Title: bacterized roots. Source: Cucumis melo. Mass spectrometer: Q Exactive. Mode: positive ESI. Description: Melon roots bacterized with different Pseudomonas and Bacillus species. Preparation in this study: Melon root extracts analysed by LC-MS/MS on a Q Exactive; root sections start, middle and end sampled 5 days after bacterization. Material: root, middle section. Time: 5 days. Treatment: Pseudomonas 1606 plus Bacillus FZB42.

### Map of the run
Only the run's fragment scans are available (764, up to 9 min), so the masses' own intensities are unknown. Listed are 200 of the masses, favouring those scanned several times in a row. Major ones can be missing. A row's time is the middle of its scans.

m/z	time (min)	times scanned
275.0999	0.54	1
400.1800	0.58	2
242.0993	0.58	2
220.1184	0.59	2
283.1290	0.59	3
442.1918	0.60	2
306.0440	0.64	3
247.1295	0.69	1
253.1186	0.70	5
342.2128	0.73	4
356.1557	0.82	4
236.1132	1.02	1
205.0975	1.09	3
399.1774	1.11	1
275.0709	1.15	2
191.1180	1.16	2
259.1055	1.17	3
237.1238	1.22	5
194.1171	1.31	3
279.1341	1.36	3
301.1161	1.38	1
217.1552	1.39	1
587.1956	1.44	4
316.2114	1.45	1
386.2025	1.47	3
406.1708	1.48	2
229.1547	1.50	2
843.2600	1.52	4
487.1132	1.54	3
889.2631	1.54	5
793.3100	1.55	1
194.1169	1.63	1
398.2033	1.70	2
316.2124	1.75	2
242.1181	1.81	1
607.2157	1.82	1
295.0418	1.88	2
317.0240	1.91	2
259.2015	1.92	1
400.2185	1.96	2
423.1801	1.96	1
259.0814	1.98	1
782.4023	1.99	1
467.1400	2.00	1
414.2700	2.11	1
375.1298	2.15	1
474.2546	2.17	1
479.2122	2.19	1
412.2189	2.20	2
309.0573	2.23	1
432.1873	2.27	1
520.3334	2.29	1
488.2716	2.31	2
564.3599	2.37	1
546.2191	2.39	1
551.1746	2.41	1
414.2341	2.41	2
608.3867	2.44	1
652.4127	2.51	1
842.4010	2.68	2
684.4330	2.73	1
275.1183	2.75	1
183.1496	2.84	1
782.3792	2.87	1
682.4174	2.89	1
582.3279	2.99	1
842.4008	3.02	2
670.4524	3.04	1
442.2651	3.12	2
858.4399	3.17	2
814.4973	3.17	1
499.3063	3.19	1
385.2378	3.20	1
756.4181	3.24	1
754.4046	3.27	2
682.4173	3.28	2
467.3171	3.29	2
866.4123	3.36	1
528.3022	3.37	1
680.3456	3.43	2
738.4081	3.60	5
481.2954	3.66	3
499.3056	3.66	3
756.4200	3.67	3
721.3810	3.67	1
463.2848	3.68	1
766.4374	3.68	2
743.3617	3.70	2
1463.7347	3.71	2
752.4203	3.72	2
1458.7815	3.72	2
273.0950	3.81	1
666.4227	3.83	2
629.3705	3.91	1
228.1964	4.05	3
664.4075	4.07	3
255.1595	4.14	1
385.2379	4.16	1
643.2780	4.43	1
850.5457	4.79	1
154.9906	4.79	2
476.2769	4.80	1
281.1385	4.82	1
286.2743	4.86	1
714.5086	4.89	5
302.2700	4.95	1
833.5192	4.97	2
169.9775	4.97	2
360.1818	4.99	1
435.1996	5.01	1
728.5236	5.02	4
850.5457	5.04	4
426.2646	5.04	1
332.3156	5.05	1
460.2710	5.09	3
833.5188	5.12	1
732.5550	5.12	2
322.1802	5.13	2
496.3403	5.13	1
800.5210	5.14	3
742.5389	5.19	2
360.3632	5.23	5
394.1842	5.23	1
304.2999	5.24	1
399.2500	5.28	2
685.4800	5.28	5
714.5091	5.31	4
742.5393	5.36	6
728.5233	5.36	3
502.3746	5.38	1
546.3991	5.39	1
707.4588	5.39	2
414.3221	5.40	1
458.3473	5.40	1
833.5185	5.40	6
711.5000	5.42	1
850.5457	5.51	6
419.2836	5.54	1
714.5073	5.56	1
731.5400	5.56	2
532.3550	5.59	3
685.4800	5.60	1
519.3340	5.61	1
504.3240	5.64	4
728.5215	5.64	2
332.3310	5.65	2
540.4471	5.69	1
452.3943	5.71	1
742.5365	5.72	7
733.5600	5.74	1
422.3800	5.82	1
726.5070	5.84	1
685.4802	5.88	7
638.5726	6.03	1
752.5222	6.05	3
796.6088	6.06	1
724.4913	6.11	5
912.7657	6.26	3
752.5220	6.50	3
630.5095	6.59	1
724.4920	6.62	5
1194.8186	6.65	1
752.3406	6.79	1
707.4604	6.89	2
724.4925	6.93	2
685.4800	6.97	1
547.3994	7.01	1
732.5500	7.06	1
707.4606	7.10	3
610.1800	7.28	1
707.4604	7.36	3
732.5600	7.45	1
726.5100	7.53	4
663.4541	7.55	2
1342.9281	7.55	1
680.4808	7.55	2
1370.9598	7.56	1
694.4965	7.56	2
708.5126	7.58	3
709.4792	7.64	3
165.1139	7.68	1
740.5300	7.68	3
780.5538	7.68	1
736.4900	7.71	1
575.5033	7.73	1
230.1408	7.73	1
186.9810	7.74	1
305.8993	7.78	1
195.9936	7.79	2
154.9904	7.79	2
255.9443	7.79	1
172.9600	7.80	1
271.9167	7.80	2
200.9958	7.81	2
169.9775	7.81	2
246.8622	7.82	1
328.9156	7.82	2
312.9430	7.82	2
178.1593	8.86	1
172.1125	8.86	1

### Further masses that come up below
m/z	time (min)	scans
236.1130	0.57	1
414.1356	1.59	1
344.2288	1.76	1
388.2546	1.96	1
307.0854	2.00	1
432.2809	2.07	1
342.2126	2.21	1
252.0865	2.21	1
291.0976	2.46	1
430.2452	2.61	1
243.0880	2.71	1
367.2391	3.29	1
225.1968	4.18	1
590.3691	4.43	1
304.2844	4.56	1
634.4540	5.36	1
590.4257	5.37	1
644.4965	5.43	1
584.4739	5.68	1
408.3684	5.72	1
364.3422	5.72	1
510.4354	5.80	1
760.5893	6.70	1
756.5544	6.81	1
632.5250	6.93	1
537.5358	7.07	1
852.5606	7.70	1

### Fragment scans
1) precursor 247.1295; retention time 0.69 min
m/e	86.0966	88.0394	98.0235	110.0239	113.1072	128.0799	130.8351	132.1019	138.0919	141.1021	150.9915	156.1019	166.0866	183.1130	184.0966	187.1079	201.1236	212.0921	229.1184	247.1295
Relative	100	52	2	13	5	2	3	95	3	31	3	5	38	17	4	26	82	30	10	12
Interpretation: Formula C10H18N2O5, ion [M+H]+. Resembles aspartylleucine (CC(C)CC(NC(=O)C(N)CC(=O)O)C(=O)O) but not peak for peak; possibly an isomer.
Peak assignments:
- 86.0966 C5H12N+ loss of C5H7NO5
- 88.0394 C3H6NO2+ loss of C7H13NO3
- 98.0235 C4H4NO2+ loss of C6H15NO3
- 110.0239 C5H4NO2+
- 113.1072 C6H13N2+ loss of C4H6O5
- 132.1019 C6H14NO2+ loss of C4H5NO3
- 141.1021 C7H13N2O+ loss of C3H6O4
- 156.1019 C8H14NO2+ loss of C2H5NO3
- 166.0866 C9H12NO2+
- 183.1130 C9H15N2O2+ loss of CH2O2 + H2O
- 184.0966 C9H14NO3+ loss of CH5NO2
- 187.1079 C8H15N2O3+ loss of C2H4O2
- 201.1236 C9H17N2O3+ loss of CH2O2
- 212.0921 C10H14NO4+ loss of H2O + NH3
- 229.1184 C10H17N2O4+ loss of H2O
- 247.1295 C10H19N2O5+ precursor

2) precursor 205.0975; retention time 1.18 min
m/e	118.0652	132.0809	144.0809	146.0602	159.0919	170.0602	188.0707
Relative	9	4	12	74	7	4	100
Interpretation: [M+H]+, C11H12N2O2, NC(Cc1c[nH]c2ccccc12)C(=O)O, Tryptophan [level 2] The spectrum does not separate it from O=C(O)CNCc1c[nH]c2ccccc12.
Peak assignments:
- 118.0652 C8H8N+ loss of C3H5NO2
- 132.0809 C9H10N+ loss of C2H3NO2
- 144.0809 C10H10N+ loss of CH3NO2
- 146.0602 C9H8NO+ loss of C2H5NO
- 159.0919 C10H11N2+ loss of CH2O2
- 170.0602 C11H8NO+ loss of H2O + NH3
- 188.0707 C11H10NO2+ loss of NH3

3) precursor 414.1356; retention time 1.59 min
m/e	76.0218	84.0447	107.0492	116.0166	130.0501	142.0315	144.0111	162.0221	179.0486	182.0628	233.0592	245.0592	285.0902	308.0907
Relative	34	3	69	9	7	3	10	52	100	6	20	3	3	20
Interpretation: [M+H]+ of C17H23N3O7S; a weak lead is S-(4-Hydroxybenzyl)glutathione, NC(CCC(=O)NC(CSCc1ccc(O)cc1)C(=O)NCC(=O)O)C(=O)O or something close to it.
Peak assignments:
- 76.0218 C2H6NS+
- 107.0492 C7H7O+
- 116.0166 C4H6NOS+
- 130.0501 C5H8NO3+
- 144.0111 C5H6NO2S+
- 162.0221 C5H8NO3S+
- 182.0628 C9H12NOS+
- 308.0907 C10H18N3O6S+ loss of C7H6O
Ranked candidates for C17H23N3O7S [M+H]+:
- S-(4-Hydroxybenzyl)glutathione, NC(CCC(=O)NC(CSCc1ccc(O)cc1)C(=O)NCC(=O)O)C(=O)O 0.17
- NC(CCC(=O)NC(CSCc1ccccc1O)C(=O)NCC(=O)O)C(=O)O 0.03
- other 0.80

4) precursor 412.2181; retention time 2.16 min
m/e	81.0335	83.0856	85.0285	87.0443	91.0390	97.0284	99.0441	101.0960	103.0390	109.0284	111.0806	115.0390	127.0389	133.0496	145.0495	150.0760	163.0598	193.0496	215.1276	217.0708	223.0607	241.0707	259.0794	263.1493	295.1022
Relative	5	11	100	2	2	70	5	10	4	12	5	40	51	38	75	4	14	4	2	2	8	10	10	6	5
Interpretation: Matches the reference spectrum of 3-Hexenylvicianoside. Formula C17H30O10, ion [M+NH4]+, structure CCC=CCCOC1OC(COC2OCC(O)C(O)C2O)C(O)C(O)C1O. No standard was run, so an isomer is possible.
Peak assignments:
- 83.0856 C6H11+
- 85.0285 C4H5O2+
- 91.0390 C3H7O3+
- 97.0284 C5H5O2+
- 99.0441 C5H7O2+
- 101.0960 C6H13O+
- 103.0390 C4H7O3+
- 109.0284 C6H5O2+
- 111.0806 C7H11O+
- 115.0390 C5H7O3+
- 127.0389 C6H7O3+
- 133.0496 C5H9O4+
- 145.0495 C6H9O4+
- 150.0760 C5H12NO4+
- 163.0598 C6H11O5+
- 193.0496 C10H9O4+
- 215.1276 C11H19O4+ loss of C6H15NO6
- 217.0708 C9H13O6+
- 223.0607 C11H11O5+
- 263.1493 C12H23O6+ loss of C5H11NO4
- 295.1022 C11H19O9+ loss of C6H15NO

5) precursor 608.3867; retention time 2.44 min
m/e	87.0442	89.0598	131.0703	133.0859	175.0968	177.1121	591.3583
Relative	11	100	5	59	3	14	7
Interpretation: Level 3: C26H54O14 | [M+NH4]+ | HO-PEG13-OH or isomer | OCCOCCOCCOCCOCCOCCOCCOCCOCCOCCOCCOCCOCCO.
Peak assignments:
- 87.0442 C4H7O2+
- 89.0598 C4H9O2+
- 133.0859 C6H13O3+
- 177.1121 C8H17O4+

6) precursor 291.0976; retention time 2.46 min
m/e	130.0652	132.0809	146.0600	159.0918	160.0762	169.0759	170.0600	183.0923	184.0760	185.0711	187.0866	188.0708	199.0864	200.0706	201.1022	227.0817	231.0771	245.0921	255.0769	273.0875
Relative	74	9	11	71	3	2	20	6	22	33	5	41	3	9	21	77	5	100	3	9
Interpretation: Tentatively Malonyltryptophan, O=C(O)CC(=O)NC(Cc1c[nH]c2ccccc12)C(=O)O (C14H14N2O5, [M+H]+).
Peak assignments:
- 130.0652 C9H8N+ loss of C5H7NO5
- 132.0809 C9H10N+ loss of C5H5NO5
- 146.0600 C9H8NO+ loss of C5H7NO4
- 159.0918 C10H11N2+ loss of C4H4O5
- 170.0600 C11H8NO+ loss of C3H7NO4
- 183.0923 C12H11N2+ loss of C2H4O5
- 184.0760 C12H10NO+ loss of C2H5NO4
- 185.0711 C11H9N2O+ loss of C3H6O4
- 187.0866 C11H11N2O+ loss of C3H4O4
- 188.0708 C11H10NO2+ loss of C3H5NO3
- 200.0706 C12H10NO2+ loss of C2H5NO3
- 201.1022 C12H13N2O+ loss of C2H2O4
- 227.0817 C13H11N2O2+ loss of CH2O2 + H2O
- 231.0771 C12H11N2O3+ loss of C2H4O2
- 245.0921 C13H13N2O3+ loss of CH2O2
- 273.0875 C14H13N2O4+ loss of H2O
Ranked candidates for C14H14N2O5 [M+H]+:
- Malonyltryptophan, O=C(O)CC(=O)NC(Cc1c[nH]c2ccccc12)C(=O)O 0.68
- other 0.32

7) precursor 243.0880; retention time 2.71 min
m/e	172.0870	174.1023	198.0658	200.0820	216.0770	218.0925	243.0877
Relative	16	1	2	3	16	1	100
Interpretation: Best structure, with high confidence: lumichrome, Cc1cc2nc3[nH]c(=O)[nH]c(=O)c3nc2cc1C (C12H10N4O2, [M+H]+).
Peak assignments:
- 172.0870 C10H10N3+ loss of C2HNO2
- 198.0658 C11H8N3O+ loss of CH3NO
- 200.0820 C11H10N3O+ loss of HNCO
- 216.0770 C11H10N3O2+ loss of HCN
- 243.0877 C12H11N4O2+ precursor
Ranked candidates for C12H10N4O2 [M+H]+:
- lumichrome, Cc1cc2nc3[nH]c(=O)[nH]c(=O)c3nc2cc1C 0.95
- other 0.05

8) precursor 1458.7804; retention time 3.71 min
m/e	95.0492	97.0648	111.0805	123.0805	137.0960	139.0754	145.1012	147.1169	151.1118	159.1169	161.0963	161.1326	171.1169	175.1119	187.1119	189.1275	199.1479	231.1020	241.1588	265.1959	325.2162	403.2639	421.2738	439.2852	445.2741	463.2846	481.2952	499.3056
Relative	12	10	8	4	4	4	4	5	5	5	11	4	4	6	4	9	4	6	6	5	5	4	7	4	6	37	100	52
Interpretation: [2M+NH4]+ of C38H56O13; a weak lead is Cucurbitacin B 2-O-beta-D-glucoside, CC(=O)OC(C)(C)C=CC(=O)C(C)(O)C1C(O)CC2(C)C3CC=C4C(CC(OC5OC(CO)C(O)C(O)C5O)C(=O)C4(C)C)C3(C)C(=O)CC12C or something close to it. Likely class: Steroids and steroid derivatives. Another ion of the same compound would help confirm this.
Peak assignments:
- 95.0492 C6H7O+
- 97.0648 C6H9O+
- 111.0805 C7H11O+
- 139.0754 C8H11O2+
- 147.1169 C11H15+
- 151.1118 C10H15O+
- 159.1169 C12H15+
- 161.0963 C11H13O+
- 161.1326 C12H17+
- 171.1169 C13H15+
- 175.1119 C12H15O+
- 189.1275 C13H17O+
- 231.1020 C14H15O3+
- 241.1588 C17H21O+
- 265.1959 C20H25+
- 325.2162 C22H29O2+
- 403.2639 C28H35O2+
- 421.2738 C28H37O3+
- 439.2852 C28H39O4+
- 445.2741 C30H37O3+
- 463.2846 C30H39O4+
- 481.2952 C30H41O5+
- 499.3056 C30H43O6+

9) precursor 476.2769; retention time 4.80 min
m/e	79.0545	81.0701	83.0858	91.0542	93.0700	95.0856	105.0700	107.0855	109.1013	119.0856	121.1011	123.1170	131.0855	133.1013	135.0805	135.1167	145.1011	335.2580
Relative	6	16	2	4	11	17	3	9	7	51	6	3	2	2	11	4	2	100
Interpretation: Fragments are those of a lysophosphatidylethanolamine. Mass fits LPE 18:3, C23H42NO7P, as [M+H]+.
Peak assignments:
- 79.0545 C6H7+
- 81.0701 C6H9+
- 91.0542 C7H7+
- 93.0700 C7H9+
- 95.0856 C7H11+
- 107.0855 C8H11+
- 109.1013 C8H13+
- 119.0856 C9H11+
- 121.1011 C9H13+
- 135.0805 C9H11O+
- 335.2580 C21H35O3+ loss of C2H8NO4P

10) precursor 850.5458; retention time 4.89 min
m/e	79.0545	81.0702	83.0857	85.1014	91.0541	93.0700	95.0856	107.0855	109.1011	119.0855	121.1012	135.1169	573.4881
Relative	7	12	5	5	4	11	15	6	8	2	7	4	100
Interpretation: phosphatidylinositol; PI 34:3; C43H77O13P; [M+NH4]+.
Peak assignments:
- 79.0545 C6H7+
- 81.0702 C6H9+
- 83.0857 C6H11+
- 85.1014 C6H13+
- 93.0700 C7H9+
- 95.0856 C7H11+
- 107.0855 C8H11+
- 109.1011 C8H13+
- 121.1012 C9H13+
- 135.1169 C10H15+
- 573.4881 C37H65O4+

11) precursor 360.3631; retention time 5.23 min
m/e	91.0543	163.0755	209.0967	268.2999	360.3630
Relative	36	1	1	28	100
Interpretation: [M]+ of C25H46N: Cetalkonium, CCCCCCCCCCCCCCCC[N+](C)(C)Cc1ccccc1, or an isomer much like it.
Peak assignments:
- 91.0543 C7H7+
- 268.2999 C18H38N+ loss of C7H8
- 360.3630 C25H46N+ precursor

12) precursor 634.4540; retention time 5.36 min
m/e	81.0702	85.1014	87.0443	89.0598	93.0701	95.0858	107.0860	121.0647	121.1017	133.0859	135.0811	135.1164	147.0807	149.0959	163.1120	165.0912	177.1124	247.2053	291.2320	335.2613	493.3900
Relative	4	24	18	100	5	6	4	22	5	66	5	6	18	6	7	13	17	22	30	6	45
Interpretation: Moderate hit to Nonoxynol-9, CCCCCCCCCc1ccc(OCCOCCOCCOCCOCCOCCOCCOCCOCCO)cc1; C33H60O10 as [M+NH4]+. The formula is firmer than the structure.
Peak assignments:
- 85.1014 C6H13+
- 87.0443 C4H7O2+
- 89.0598 C4H9O2+
- 93.0701 C7H9+
- 121.0647 C8H9O+
- 133.0859 C6H13O3+
- 135.0811 C9H11O+
- 147.0807 C10H11O+
- 149.0959 C10H13O+
- 163.1120 C11H15O+
- 165.0912 C10H13O2+
- 177.1124 C8H17O4+
- 247.2053 C17H27O+
- 291.2320 C19H31O2+

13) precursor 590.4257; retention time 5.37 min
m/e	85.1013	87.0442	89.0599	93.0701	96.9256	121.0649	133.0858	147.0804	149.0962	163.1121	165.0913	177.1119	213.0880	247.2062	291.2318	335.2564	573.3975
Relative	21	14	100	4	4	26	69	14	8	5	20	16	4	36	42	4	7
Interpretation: [M+NH4]+ of C31H56O9; a weak lead is CCCCCCCCCc1ccc(OCCOCCOCCOCCOCCOCCOCCOCCO)cc1 or something close to it. Likely class: Phenol ethers.
Peak assignments:
- 85.1013 C6H13+
- 87.0442 C4H7O2+
- 121.0649 C8H9O+
- 147.0804 C10H11O+
- 149.0962 C10H13O+
- 163.1121 C11H15O+
- 165.0913 C10H13O2+
- 247.2062 C17H27O+
- 291.2318 C19H31O2+
Ranked candidates for C31H56O9 [M+NH4]+:
- CCCCCCCCCc1ccc(OCCOCCOCCOCCOCCOCCOCCOCCO)cc1 0.30
- CCCCCCC(C)(C)c1ccc(OCCOCCOCCOCCOCCOCCOCCOCCO)cc1 0.20
- other 0.50

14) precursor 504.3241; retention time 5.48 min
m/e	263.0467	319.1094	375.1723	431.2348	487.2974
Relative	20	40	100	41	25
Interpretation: Tentatively CC(C)(C)c1cc2c(c(C(C)(C)C)c1)OP(=O)(O)Oc1c(cc(C(C)(C)C)cc1C(C)(C)C)C2 (C29H43O4P, [M+NH4]+).
Peak assignments:
- 263.0467 C13H12O4P+
- 319.1094 C17H20O4P+ loss of C12H27N
- 375.1723 C21H28O4P+ loss of C8H19N
- 431.2348 C25H36O4P+ loss of C4H11N
- 487.2974 C29H44O4P+ loss of NH3
Ranked candidates for C29H43O4P [M+NH4]+:
- CC(C)(C)c1cc2c(c(C(C)(C)C)c1)OP(=O)(O)Oc1c(cc(C(C)(C)C)cc1C(C)(C)C)C2 0.63
- other 0.37

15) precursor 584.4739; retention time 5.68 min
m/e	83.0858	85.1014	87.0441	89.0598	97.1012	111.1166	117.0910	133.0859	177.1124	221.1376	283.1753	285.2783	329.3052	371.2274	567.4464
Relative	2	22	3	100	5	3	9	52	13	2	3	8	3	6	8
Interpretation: [M+NH4]+ of C30H62O9; a weak lead is CCCCCCCCCCCCCCOCCOCCOCCOCCOCCOCCOCCOCCO or something close to it. Likely class: Organooxygen compounds.
Peak assignments:
- 85.1014 C6H13+
- 89.0598 C4H9O2+
- 97.1012 C7H13+
- 117.0910 C6H13O2+
- 133.0859 C6H13O3+
- 177.1124 C8H17O4+
- 285.2783 C18H37O2+
- 371.2274 C16H35O9+
- 567.4464 C30H63O9+ loss of NH3

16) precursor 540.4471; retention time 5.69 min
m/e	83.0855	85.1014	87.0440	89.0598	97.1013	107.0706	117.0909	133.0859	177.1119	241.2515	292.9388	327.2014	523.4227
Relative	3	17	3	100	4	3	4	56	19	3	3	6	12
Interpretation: [M+NH4]+ of C28H58O8; a weak lead is CCCCCCCCCCCCCCOCCOCCOCCOCCOCCOCCOCCO or something close to it. Likely class: Organooxygen compounds.
Peak assignments:
- 85.1014 C6H13+
- 117.0909 C6H13O2+
- 327.2014 C14H31O8+
- 523.4227 C28H59O8+ loss of NH3

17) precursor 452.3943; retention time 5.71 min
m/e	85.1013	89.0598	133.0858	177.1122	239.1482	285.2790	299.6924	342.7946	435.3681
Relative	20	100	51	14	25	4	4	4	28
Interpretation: [M+NH4]+ of C24H50O6; probably CCCCCCCCCCCCCCOCCOCCOCCOCCOCCO or a near isomer. Likely class: Organooxygen compounds.
Peak assignments:
- 85.1013 C6H13+
- 239.1482 C10H23O6+
- 435.3681 C24H51O6+ loss of NH3

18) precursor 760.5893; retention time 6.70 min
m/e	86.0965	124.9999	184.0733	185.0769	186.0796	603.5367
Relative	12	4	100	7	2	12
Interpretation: Lipid: PC 34:1 (C42H82NO8P, [M+H]+). Sum composition; the individual chains are not resolved.
Peak assignments:
- 86.0965 C5H12N+
- 184.0733 C5H15NO4P+
- 603.5367 C39H71O4+

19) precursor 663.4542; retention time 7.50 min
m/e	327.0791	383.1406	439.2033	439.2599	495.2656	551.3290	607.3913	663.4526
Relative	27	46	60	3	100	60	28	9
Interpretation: [M+H]+ of Tris(2,4-di-tert-butylphenyl)phosphate (C42H63O4P); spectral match. CC(C)(C)c1ccc(OP(=O)(Oc2ccc(C(C)(C)C)cc2C(C)(C)C)Oc2ccc(C(C)(C)C)cc2C(C)(C)C)c(C(C)(C)C)c1.
Peak assignments:
- 383.1406 C22H24O4P+
- 439.2033 C26H32O4P+
- 495.2656 C30H40O4P+ loss of C12H24
- 551.3290 C34H48O4P+ loss of C8H16
- 607.3913 C38H56O4P+ loss of C4H8
- 663.4526 C42H64O4P+ precursor

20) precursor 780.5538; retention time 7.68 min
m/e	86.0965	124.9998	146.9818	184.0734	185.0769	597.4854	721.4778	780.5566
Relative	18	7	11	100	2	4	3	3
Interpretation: Probably PC 36:5, C44H78NO8P, as [M+H]+.
Peak assignments:
- 86.0965 C5H12N+
- 124.9998 C2H6O4P+
- 184.0734 C5H15NO4P+
- 597.4854 C32H70O7P+ loss of C12H9NO
- 780.5566 C44H79NO8P+ precursor

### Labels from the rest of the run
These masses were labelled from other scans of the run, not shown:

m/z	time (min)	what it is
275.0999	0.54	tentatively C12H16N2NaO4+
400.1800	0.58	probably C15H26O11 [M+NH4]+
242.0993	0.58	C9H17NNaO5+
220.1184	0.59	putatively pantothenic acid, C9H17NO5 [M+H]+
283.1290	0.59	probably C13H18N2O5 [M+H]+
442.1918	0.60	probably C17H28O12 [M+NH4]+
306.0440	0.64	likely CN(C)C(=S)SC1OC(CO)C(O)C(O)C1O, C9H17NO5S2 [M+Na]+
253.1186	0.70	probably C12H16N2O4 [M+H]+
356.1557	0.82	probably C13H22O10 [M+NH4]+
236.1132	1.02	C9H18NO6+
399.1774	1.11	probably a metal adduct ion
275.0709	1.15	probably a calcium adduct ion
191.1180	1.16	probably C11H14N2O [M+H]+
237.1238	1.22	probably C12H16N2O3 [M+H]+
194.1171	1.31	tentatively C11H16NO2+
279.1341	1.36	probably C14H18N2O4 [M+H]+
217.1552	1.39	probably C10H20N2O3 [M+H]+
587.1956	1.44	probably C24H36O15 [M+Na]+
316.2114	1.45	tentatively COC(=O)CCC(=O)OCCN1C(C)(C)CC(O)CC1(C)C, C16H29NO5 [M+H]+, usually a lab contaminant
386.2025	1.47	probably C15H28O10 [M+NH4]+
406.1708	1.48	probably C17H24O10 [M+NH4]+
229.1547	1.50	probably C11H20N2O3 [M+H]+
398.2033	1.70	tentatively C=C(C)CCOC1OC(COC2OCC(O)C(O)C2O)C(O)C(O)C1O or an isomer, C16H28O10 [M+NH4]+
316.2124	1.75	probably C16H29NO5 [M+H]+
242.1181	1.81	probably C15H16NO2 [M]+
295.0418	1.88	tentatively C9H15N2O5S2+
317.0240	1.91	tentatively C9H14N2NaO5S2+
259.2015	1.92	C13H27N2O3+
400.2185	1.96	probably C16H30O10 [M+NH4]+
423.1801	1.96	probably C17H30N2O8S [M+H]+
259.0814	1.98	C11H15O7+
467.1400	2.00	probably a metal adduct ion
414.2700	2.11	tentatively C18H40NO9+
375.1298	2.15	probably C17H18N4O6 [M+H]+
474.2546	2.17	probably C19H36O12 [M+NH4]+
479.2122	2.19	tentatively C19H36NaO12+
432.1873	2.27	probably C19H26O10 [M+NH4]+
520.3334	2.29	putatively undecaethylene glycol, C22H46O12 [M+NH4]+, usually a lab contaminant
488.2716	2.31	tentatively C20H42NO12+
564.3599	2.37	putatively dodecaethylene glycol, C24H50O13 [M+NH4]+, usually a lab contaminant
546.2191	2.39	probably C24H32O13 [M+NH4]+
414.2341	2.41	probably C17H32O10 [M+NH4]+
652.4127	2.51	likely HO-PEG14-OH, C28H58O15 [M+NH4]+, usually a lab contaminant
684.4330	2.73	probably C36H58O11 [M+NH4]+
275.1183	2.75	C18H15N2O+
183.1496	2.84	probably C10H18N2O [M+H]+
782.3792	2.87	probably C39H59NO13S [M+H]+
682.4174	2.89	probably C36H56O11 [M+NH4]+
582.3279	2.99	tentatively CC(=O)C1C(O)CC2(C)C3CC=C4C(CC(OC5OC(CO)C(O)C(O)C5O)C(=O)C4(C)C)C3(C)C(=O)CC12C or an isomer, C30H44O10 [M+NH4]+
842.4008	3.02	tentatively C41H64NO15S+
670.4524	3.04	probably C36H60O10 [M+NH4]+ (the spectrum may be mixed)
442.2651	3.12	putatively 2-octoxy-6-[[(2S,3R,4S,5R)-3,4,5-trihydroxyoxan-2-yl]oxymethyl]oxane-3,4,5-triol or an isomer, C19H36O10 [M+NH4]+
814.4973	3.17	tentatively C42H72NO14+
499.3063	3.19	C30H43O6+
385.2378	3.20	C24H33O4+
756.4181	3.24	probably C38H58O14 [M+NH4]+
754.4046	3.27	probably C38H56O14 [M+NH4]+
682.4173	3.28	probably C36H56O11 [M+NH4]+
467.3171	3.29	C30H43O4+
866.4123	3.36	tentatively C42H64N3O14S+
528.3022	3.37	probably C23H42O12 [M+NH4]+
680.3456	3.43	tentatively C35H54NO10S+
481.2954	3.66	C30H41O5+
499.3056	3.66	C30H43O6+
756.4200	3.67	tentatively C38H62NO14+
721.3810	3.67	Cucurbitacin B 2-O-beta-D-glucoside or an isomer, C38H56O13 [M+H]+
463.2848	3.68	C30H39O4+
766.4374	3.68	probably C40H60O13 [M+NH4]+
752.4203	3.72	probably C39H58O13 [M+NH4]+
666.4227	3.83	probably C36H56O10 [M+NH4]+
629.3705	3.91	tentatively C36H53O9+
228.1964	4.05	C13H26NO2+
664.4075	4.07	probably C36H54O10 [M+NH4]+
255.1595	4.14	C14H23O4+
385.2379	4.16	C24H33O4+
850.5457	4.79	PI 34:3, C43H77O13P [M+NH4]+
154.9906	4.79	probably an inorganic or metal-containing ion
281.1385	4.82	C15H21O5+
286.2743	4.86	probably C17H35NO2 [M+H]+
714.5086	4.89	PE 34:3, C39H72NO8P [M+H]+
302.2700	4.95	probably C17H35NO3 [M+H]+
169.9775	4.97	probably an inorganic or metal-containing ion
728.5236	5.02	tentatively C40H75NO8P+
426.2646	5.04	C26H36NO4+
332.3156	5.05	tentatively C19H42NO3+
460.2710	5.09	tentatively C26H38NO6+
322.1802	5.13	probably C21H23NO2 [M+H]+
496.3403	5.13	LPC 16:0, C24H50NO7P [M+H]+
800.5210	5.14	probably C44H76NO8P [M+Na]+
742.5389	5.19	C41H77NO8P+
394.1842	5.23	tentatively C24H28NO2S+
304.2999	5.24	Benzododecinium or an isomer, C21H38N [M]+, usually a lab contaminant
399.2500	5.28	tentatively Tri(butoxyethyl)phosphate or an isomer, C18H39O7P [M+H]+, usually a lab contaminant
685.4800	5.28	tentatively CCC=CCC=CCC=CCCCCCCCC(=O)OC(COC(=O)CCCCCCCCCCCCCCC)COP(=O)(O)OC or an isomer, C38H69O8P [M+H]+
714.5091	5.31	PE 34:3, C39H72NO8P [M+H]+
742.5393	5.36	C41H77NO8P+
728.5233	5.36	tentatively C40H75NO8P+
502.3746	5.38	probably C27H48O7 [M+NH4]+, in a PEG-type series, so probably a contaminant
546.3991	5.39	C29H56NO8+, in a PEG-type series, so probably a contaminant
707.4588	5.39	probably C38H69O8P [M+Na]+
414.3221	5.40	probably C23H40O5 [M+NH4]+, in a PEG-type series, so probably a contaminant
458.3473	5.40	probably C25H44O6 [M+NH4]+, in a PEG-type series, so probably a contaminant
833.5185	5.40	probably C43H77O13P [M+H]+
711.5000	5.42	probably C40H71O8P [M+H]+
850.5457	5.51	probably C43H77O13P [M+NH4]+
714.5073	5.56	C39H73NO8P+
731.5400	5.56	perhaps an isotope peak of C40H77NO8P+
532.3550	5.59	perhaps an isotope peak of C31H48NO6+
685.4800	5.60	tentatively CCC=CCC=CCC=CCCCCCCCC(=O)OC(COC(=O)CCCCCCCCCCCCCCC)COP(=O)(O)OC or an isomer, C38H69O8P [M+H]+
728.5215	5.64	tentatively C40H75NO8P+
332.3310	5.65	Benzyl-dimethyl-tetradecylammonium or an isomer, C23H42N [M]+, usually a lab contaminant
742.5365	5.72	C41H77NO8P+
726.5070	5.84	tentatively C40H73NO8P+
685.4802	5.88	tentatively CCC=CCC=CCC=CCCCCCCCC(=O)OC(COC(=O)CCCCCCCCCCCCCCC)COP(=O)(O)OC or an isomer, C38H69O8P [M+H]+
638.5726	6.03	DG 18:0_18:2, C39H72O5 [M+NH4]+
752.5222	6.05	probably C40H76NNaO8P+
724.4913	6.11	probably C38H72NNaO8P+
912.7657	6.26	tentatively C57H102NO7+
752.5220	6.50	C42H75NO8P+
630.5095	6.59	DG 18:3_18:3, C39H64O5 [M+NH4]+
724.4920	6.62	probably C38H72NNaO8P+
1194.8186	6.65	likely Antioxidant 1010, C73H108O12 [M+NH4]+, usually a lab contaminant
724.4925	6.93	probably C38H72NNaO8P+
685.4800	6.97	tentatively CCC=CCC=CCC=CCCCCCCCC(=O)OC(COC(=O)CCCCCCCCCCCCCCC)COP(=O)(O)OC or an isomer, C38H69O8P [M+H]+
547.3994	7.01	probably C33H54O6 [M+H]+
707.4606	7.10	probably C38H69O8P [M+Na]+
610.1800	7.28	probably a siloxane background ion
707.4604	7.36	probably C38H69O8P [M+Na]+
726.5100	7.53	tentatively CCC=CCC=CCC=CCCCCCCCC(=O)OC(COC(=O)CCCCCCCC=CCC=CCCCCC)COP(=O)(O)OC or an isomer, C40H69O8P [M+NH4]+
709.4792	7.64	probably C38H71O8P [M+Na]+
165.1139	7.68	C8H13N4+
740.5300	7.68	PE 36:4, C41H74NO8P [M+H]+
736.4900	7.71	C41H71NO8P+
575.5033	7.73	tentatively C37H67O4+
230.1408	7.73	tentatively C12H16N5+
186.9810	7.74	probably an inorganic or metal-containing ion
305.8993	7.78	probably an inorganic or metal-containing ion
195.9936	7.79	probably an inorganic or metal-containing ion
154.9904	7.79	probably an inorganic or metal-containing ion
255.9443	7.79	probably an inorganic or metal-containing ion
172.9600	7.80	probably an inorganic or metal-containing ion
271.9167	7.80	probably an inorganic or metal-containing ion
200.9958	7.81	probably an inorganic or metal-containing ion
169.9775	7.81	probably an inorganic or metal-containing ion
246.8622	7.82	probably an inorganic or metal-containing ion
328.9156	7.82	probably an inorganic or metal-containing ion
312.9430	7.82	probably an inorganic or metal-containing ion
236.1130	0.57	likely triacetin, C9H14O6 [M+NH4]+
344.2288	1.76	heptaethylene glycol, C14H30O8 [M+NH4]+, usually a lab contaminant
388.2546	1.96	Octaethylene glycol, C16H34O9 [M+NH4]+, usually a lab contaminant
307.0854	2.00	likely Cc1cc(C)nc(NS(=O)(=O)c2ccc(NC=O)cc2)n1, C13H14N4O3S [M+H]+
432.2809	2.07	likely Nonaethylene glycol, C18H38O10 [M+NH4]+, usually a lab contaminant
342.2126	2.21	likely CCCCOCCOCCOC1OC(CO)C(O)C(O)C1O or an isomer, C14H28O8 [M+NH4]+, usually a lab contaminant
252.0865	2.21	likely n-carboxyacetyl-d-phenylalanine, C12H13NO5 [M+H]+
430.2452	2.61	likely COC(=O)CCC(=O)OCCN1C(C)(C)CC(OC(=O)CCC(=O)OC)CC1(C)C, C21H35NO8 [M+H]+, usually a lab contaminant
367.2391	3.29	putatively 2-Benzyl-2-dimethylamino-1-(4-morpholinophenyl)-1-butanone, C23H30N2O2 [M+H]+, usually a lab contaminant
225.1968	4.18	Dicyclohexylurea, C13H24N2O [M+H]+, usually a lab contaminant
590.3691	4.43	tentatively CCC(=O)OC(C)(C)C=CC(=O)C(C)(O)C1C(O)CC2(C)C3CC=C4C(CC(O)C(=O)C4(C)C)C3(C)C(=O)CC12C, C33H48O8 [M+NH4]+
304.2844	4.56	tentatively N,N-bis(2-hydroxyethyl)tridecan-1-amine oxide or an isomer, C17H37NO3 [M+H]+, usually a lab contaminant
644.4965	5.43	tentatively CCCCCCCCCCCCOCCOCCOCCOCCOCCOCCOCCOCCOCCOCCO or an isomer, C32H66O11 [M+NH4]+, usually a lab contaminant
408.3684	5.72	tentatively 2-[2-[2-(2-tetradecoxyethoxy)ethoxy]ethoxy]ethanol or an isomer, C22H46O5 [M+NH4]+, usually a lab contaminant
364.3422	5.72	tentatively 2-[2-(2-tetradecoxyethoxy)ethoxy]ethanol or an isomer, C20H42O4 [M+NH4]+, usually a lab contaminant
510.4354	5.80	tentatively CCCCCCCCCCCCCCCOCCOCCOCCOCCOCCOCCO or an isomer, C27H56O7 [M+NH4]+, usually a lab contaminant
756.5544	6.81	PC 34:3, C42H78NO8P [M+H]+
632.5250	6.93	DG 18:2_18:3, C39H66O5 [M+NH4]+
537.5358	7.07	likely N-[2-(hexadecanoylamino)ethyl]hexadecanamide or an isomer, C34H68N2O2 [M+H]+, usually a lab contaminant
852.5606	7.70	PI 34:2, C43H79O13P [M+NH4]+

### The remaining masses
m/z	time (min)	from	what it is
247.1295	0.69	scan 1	tentatively aspartylleucine or an isomer, C10H18N2O5 [M+H]+
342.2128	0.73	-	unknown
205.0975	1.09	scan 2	putatively Tryptophan or an isomer, C11H12N2O2 [M+H]+
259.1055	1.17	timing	probably [M+Na]+ of the molecule that gives 237.1238 (C12H16N2O3)
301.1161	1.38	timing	probably [M+Na]+ of the molecule that gives 279.1341 (C14H18N2O4)
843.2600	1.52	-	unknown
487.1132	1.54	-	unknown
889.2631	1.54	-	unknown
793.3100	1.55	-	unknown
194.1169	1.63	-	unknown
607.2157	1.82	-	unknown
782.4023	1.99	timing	probably [2M+NH4]+ of the molecule that gives 400.2185 (C16H30O10)
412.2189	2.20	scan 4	putatively 3-Hexenylvicianoside or an isomer, C17H30O10 [M+NH4]+
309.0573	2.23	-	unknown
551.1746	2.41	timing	probably [M+Na]+ of the molecule that gives 546.2191 (C24H32O13)
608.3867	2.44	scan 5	tentatively HO-PEG13-OH or an isomer, C26H54O14 [M+NH4]+, usually a lab contaminant
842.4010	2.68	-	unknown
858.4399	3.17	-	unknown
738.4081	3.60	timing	probably [M+NH4]+ of the molecule that gives 721.3810 (Cucurbitacin B 2-O-beta-D-glucoside or an isomer)
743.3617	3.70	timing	probably [M+Na]+ of the molecule that gives 721.3810 (Cucurbitacin B 2-O-beta-D-glucoside or an isomer)
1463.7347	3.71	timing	probably [2M+Na]+ of the molecule that gives 721.3810 (Cucurbitacin B 2-O-beta-D-glucoside or an isomer)
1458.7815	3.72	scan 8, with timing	probably [2M+NH4]+ of the molecule that gives 721.3810 (Cucurbitacin B 2-O-beta-D-glucoside or an isomer)
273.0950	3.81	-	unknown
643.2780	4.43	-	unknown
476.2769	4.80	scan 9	LPE 18:3, C23H42NO7P [M+H]+
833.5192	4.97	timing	probably [M+H]+ of the molecule that gives 850.5457 (PI 34:3)
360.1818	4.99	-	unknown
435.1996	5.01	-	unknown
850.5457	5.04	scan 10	PI 34:3, C43H77O13P [M+NH4]+
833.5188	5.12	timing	probably [M+H]+ of the molecule that gives 850.5457 (PI 34:3)
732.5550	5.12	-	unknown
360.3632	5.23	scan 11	Cetalkonium or an isomer, C25H46N [M]+, usually a lab contaminant
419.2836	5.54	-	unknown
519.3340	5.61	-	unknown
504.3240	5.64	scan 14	tentatively CC(C)(C)c1cc2c(c(C(C)(C)C)c1)OP(=O)(O)Oc1c(cc(C(C)(C)C)cc1C(C)(C)C)C2, C29H43O4P [M+NH4]+, usually a lab contaminant
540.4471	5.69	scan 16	tentatively CCCCCCCCCCCCCCOCCOCCOCCOCCOCCOCCOCCO or an isomer, C28H58O8 [M+NH4]+, usually a lab contaminant
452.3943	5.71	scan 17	likely CCCCCCCCCCCCCCOCCOCCOCCOCCOCCO or an isomer, C24H50O6 [M+NH4]+, usually a lab contaminant
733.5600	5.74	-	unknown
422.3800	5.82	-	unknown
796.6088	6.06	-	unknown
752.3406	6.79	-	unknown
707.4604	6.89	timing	probably [M+Na]+ of the molecule that gives 685.4800 (C38H69O8P)
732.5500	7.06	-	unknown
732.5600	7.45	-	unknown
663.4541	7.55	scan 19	putatively Tris(2,4-di-tert-butylphenyl)phosphate, C42H63O4P [M+H]+, usually a lab contaminant
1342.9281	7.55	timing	probably [2M+NH4]+ of the molecule that gives 663.4541 (putatively Tris(2,4-di-tert-butylphenyl)phosphate), usually a lab contaminant
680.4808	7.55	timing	probably [M+NH4]+ of the molecule that gives 663.4541 (putatively Tris(2,4-di-tert-butylphenyl)phosphate), usually a lab contaminant
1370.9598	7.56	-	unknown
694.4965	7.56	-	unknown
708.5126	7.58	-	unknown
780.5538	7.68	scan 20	likely PC 36:5, C44H78NO8P [M+H]+
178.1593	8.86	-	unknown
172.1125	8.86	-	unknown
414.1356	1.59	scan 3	tentatively S-(4-Hydroxybenzyl)glutathione or an isomer, C17H23N3O7S [M+H]+
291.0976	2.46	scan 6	tentatively Malonyltryptophan, C14H14N2O5 [M+H]+
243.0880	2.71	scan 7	lumichrome, C12H10N4O2 [M+H]+
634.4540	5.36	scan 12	tentatively Nonoxynol-9 or an isomer, C33H60O10 [M+NH4]+, usually a lab contaminant
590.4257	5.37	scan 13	tentatively CCCCCCCCCc1ccc(OCCOCCOCCOCCOCCOCCOCCOCCO)cc1 or an isomer, C31H56O9 [M+NH4]+, usually a lab contaminant
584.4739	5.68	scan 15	tentatively CCCCCCCCCCCCCCOCCOCCOCCOCCOCCOCCOCCOCCO or an isomer, C30H62O9 [M+NH4]+, usually a lab contaminant
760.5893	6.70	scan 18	PC 34:1, C42H82NO8P [M+H]+

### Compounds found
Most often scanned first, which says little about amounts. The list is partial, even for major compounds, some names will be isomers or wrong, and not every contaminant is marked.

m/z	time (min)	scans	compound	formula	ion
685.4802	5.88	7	tentatively CCC=CCC=CCC=CCCCCCCCC(=O)OC(COC(=O)CCCCCCCCCCCCCCC)COP(=O)(O)OC or an isomer	C38H69O8P	[M+H]+
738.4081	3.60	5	Cucurbitacin B 2-O-beta-D-glucoside or an isomer	C38H56O13	probably [M+NH4]+
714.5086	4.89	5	PE 34:3	C39H72NO8P	[M+H]+
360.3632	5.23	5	Cetalkonium or an isomer, usually a lab contaminant	C25H46N	[M]+
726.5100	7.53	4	tentatively CCC=CCC=CCC=CCCCCCCCC(=O)OC(COC(=O)CCCCCCCC=CCC=CCCCCC)COP(=O)(O)OC or an isomer	C40H69O8P	[M+NH4]+
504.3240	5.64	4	tentatively CC(C)(C)c1cc2c(c(C(C)(C)C)c1)OP(=O)(O)Oc1c(cc(C(C)(C)C)cc1C(C)(C)C)C2, usually a lab contaminant	C29H43O4P	[M+NH4]+
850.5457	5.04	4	PI 34:3	C43H77O13P	[M+NH4]+
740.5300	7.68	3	PE 36:4	C41H74NO8P	[M+H]+
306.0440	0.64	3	likely CN(C)C(=S)SC1OC(CO)C(O)C(O)C1O	C9H17NO5S2	[M+Na]+
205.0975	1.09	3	putatively Tryptophan or an isomer	C11H12N2O2	[M+H]+
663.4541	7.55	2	putatively Tris(2,4-di-tert-butylphenyl)phosphate, usually a lab contaminant	C42H63O4P	[M+H]+
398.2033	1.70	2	tentatively C=C(C)CCOC1OC(COC2OCC(O)C(O)C2O)C(O)C(O)C1O or an isomer	C16H28O10	[M+NH4]+
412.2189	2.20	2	putatively 3-Hexenylvicianoside or an isomer	C17H30O10	[M+NH4]+
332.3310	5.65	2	Benzyl-dimethyl-tetradecylammonium or an isomer, usually a lab contaminant	C23H42N	[M]+
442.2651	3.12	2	putatively 2-octoxy-6-[[(2S,3R,4S,5R)-3,4,5-trihydroxyoxan-2-yl]oxymethyl]oxane-3,4,5-triol or an isomer	C19H36O10	[M+NH4]+
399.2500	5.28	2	tentatively Tri(butoxyethyl)phosphate or an isomer, usually a lab contaminant	C18H39O7P	[M+H]+
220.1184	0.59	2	putatively pantothenic acid	C9H17NO5	[M+H]+
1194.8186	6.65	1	likely Antioxidant 1010, usually a lab contaminant	C73H108O12	[M+NH4]+
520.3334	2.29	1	putatively undecaethylene glycol, usually a lab contaminant	C22H46O12	[M+NH4]+
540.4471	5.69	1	tentatively CCCCCCCCCCCCCCOCCOCCOCCOCCOCCOCCOCCO or an isomer, usually a lab contaminant	C28H58O8	[M+NH4]+
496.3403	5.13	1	LPC 16:0	C24H50NO7P	[M+H]+
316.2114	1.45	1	tentatively COC(=O)CCC(=O)OCCN1C(C)(C)CC(O)CC1(C)C, usually a lab contaminant	C16H29NO5	[M+H]+
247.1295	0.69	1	tentatively aspartylleucine or an isomer	C10H18N2O5	[M+H]+
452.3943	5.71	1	likely CCCCCCCCCCCCCCOCCOCCOCCOCCOCCO or an isomer, usually a lab contaminant	C24H50O6	[M+NH4]+
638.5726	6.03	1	DG 18:0_18:2	C39H72O5	[M+NH4]+
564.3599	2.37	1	putatively dodecaethylene glycol, usually a lab contaminant	C24H50O13	[M+NH4]+
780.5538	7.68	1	likely PC 36:5	C44H78NO8P	[M+H]+
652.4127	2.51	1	likely HO-PEG14-OH, usually a lab contaminant	C28H58O15	[M+NH4]+
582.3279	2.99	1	tentatively CC(=O)C1C(O)CC2(C)C3CC=C4C(CC(OC5OC(CO)C(O)C(O)C5O)C(=O)C4(C)C)C3(C)C(=O)CC12C or an isomer	C30H44O10	[M+NH4]+
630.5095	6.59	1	DG 18:3_18:3	C39H64O5	[M+NH4]+
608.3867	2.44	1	tentatively HO-PEG13-OH or an isomer, usually a lab contaminant	C26H54O14	[M+NH4]+
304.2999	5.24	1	Benzododecinium or an isomer, usually a lab contaminant	C21H38N	[M]+
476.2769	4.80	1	LPE 18:3	C23H42NO7P	[M+H]+
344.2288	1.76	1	heptaethylene glycol, usually a lab contaminant	C14H30O8	[M+NH4]+
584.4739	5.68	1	tentatively CCCCCCCCCCCCCCOCCOCCOCCOCCOCCOCCOCCOCCO or an isomer, usually a lab contaminant	C30H62O9	[M+NH4]+
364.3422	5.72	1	tentatively 2-[2-(2-tetradecoxyethoxy)ethoxy]ethanol or an isomer, usually a lab contaminant	C20H42O4	[M+NH4]+
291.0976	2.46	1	tentatively Malonyltryptophan	C14H14N2O5	[M+H]+
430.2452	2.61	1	likely COC(=O)CCC(=O)OCCN1C(C)(C)CC(OC(=O)CCC(=O)OC)CC1(C)C, usually a lab contaminant	C21H35NO8	[M+H]+
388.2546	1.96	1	Octaethylene glycol, usually a lab contaminant	C16H34O9	[M+NH4]+
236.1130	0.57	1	likely triacetin	C9H14O6	[M+NH4]+
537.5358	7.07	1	likely N-[2-(hexadecanoylamino)ethyl]hexadecanamide or an isomer, usually a lab contaminant	C34H68N2O2	[M+H]+
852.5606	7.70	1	PI 34:2	C43H79O13P	[M+NH4]+
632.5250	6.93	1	DG 18:2_18:3	C39H66O5	[M+NH4]+
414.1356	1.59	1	tentatively S-(4-Hydroxybenzyl)glutathione or an isomer	C17H23N3O7S	[M+H]+
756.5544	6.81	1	PC 34:3	C42H78NO8P	[M+H]+
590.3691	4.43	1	tentatively CCC(=O)OC(C)(C)C=CC(=O)C(C)(O)C1C(O)CC2(C)C3CC=C4C(CC(O)C(=O)C4(C)C)C3(C)C(=O)CC12C	C33H48O8	[M+NH4]+
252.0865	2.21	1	likely n-carboxyacetyl-d-phenylalanine	C12H13NO5	[M+H]+
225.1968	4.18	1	Dicyclohexylurea, usually a lab contaminant	C13H24N2O	[M+H]+
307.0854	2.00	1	likely Cc1cc(C)nc(NS(=O)(=O)c2ccc(NC=O)cc2)n1	C13H14N4O3S	[M+H]+
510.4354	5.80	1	tentatively CCCCCCCCCCCCCCCOCCOCCOCCOCCOCCOCCO or an isomer, usually a lab contaminant	C27H56O7	[M+NH4]+
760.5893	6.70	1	PC 34:1	C42H82NO8P	[M+H]+
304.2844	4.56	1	tentatively N,N-bis(2-hydroxyethyl)tridecan-1-amine oxide or an isomer, usually a lab contaminant	C17H37NO3	[M+H]+
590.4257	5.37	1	tentatively CCCCCCCCCc1ccc(OCCOCCOCCOCCOCCOCCOCCOCCO)cc1 or an isomer, usually a lab contaminant	C31H56O9	[M+NH4]+
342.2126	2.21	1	likely CCCCOCCOCCOC1OC(CO)C(O)C(O)C1O or an isomer, usually a lab contaminant	C14H28O8	[M+NH4]+
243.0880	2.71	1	lumichrome	C12H10N4O2	[M+H]+
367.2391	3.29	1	putatively 2-Benzyl-2-dimethylamino-1-(4-morpholinophenyl)-1-butanone, usually a lab contaminant	C23H30N2O2	[M+H]+
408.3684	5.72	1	tentatively 2-[2-[2-(2-tetradecoxyethoxy)ethoxy]ethoxy]ethanol or an isomer, usually a lab contaminant	C22H46O5	[M+NH4]+
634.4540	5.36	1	tentatively Nonoxynol-9 or an isomer, usually a lab contaminant	C33H60O10	[M+NH4]+
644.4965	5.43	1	tentatively CCCCCCCCCCCCOCCOCCOCCOCCOCCOCCOCCOCCOCCOCCO or an isomer, usually a lab contaminant	C32H66O11	[M+NH4]+
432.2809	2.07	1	likely Nonaethylene glycol, usually a lab contaminant	C18H38O10	[M+NH4]+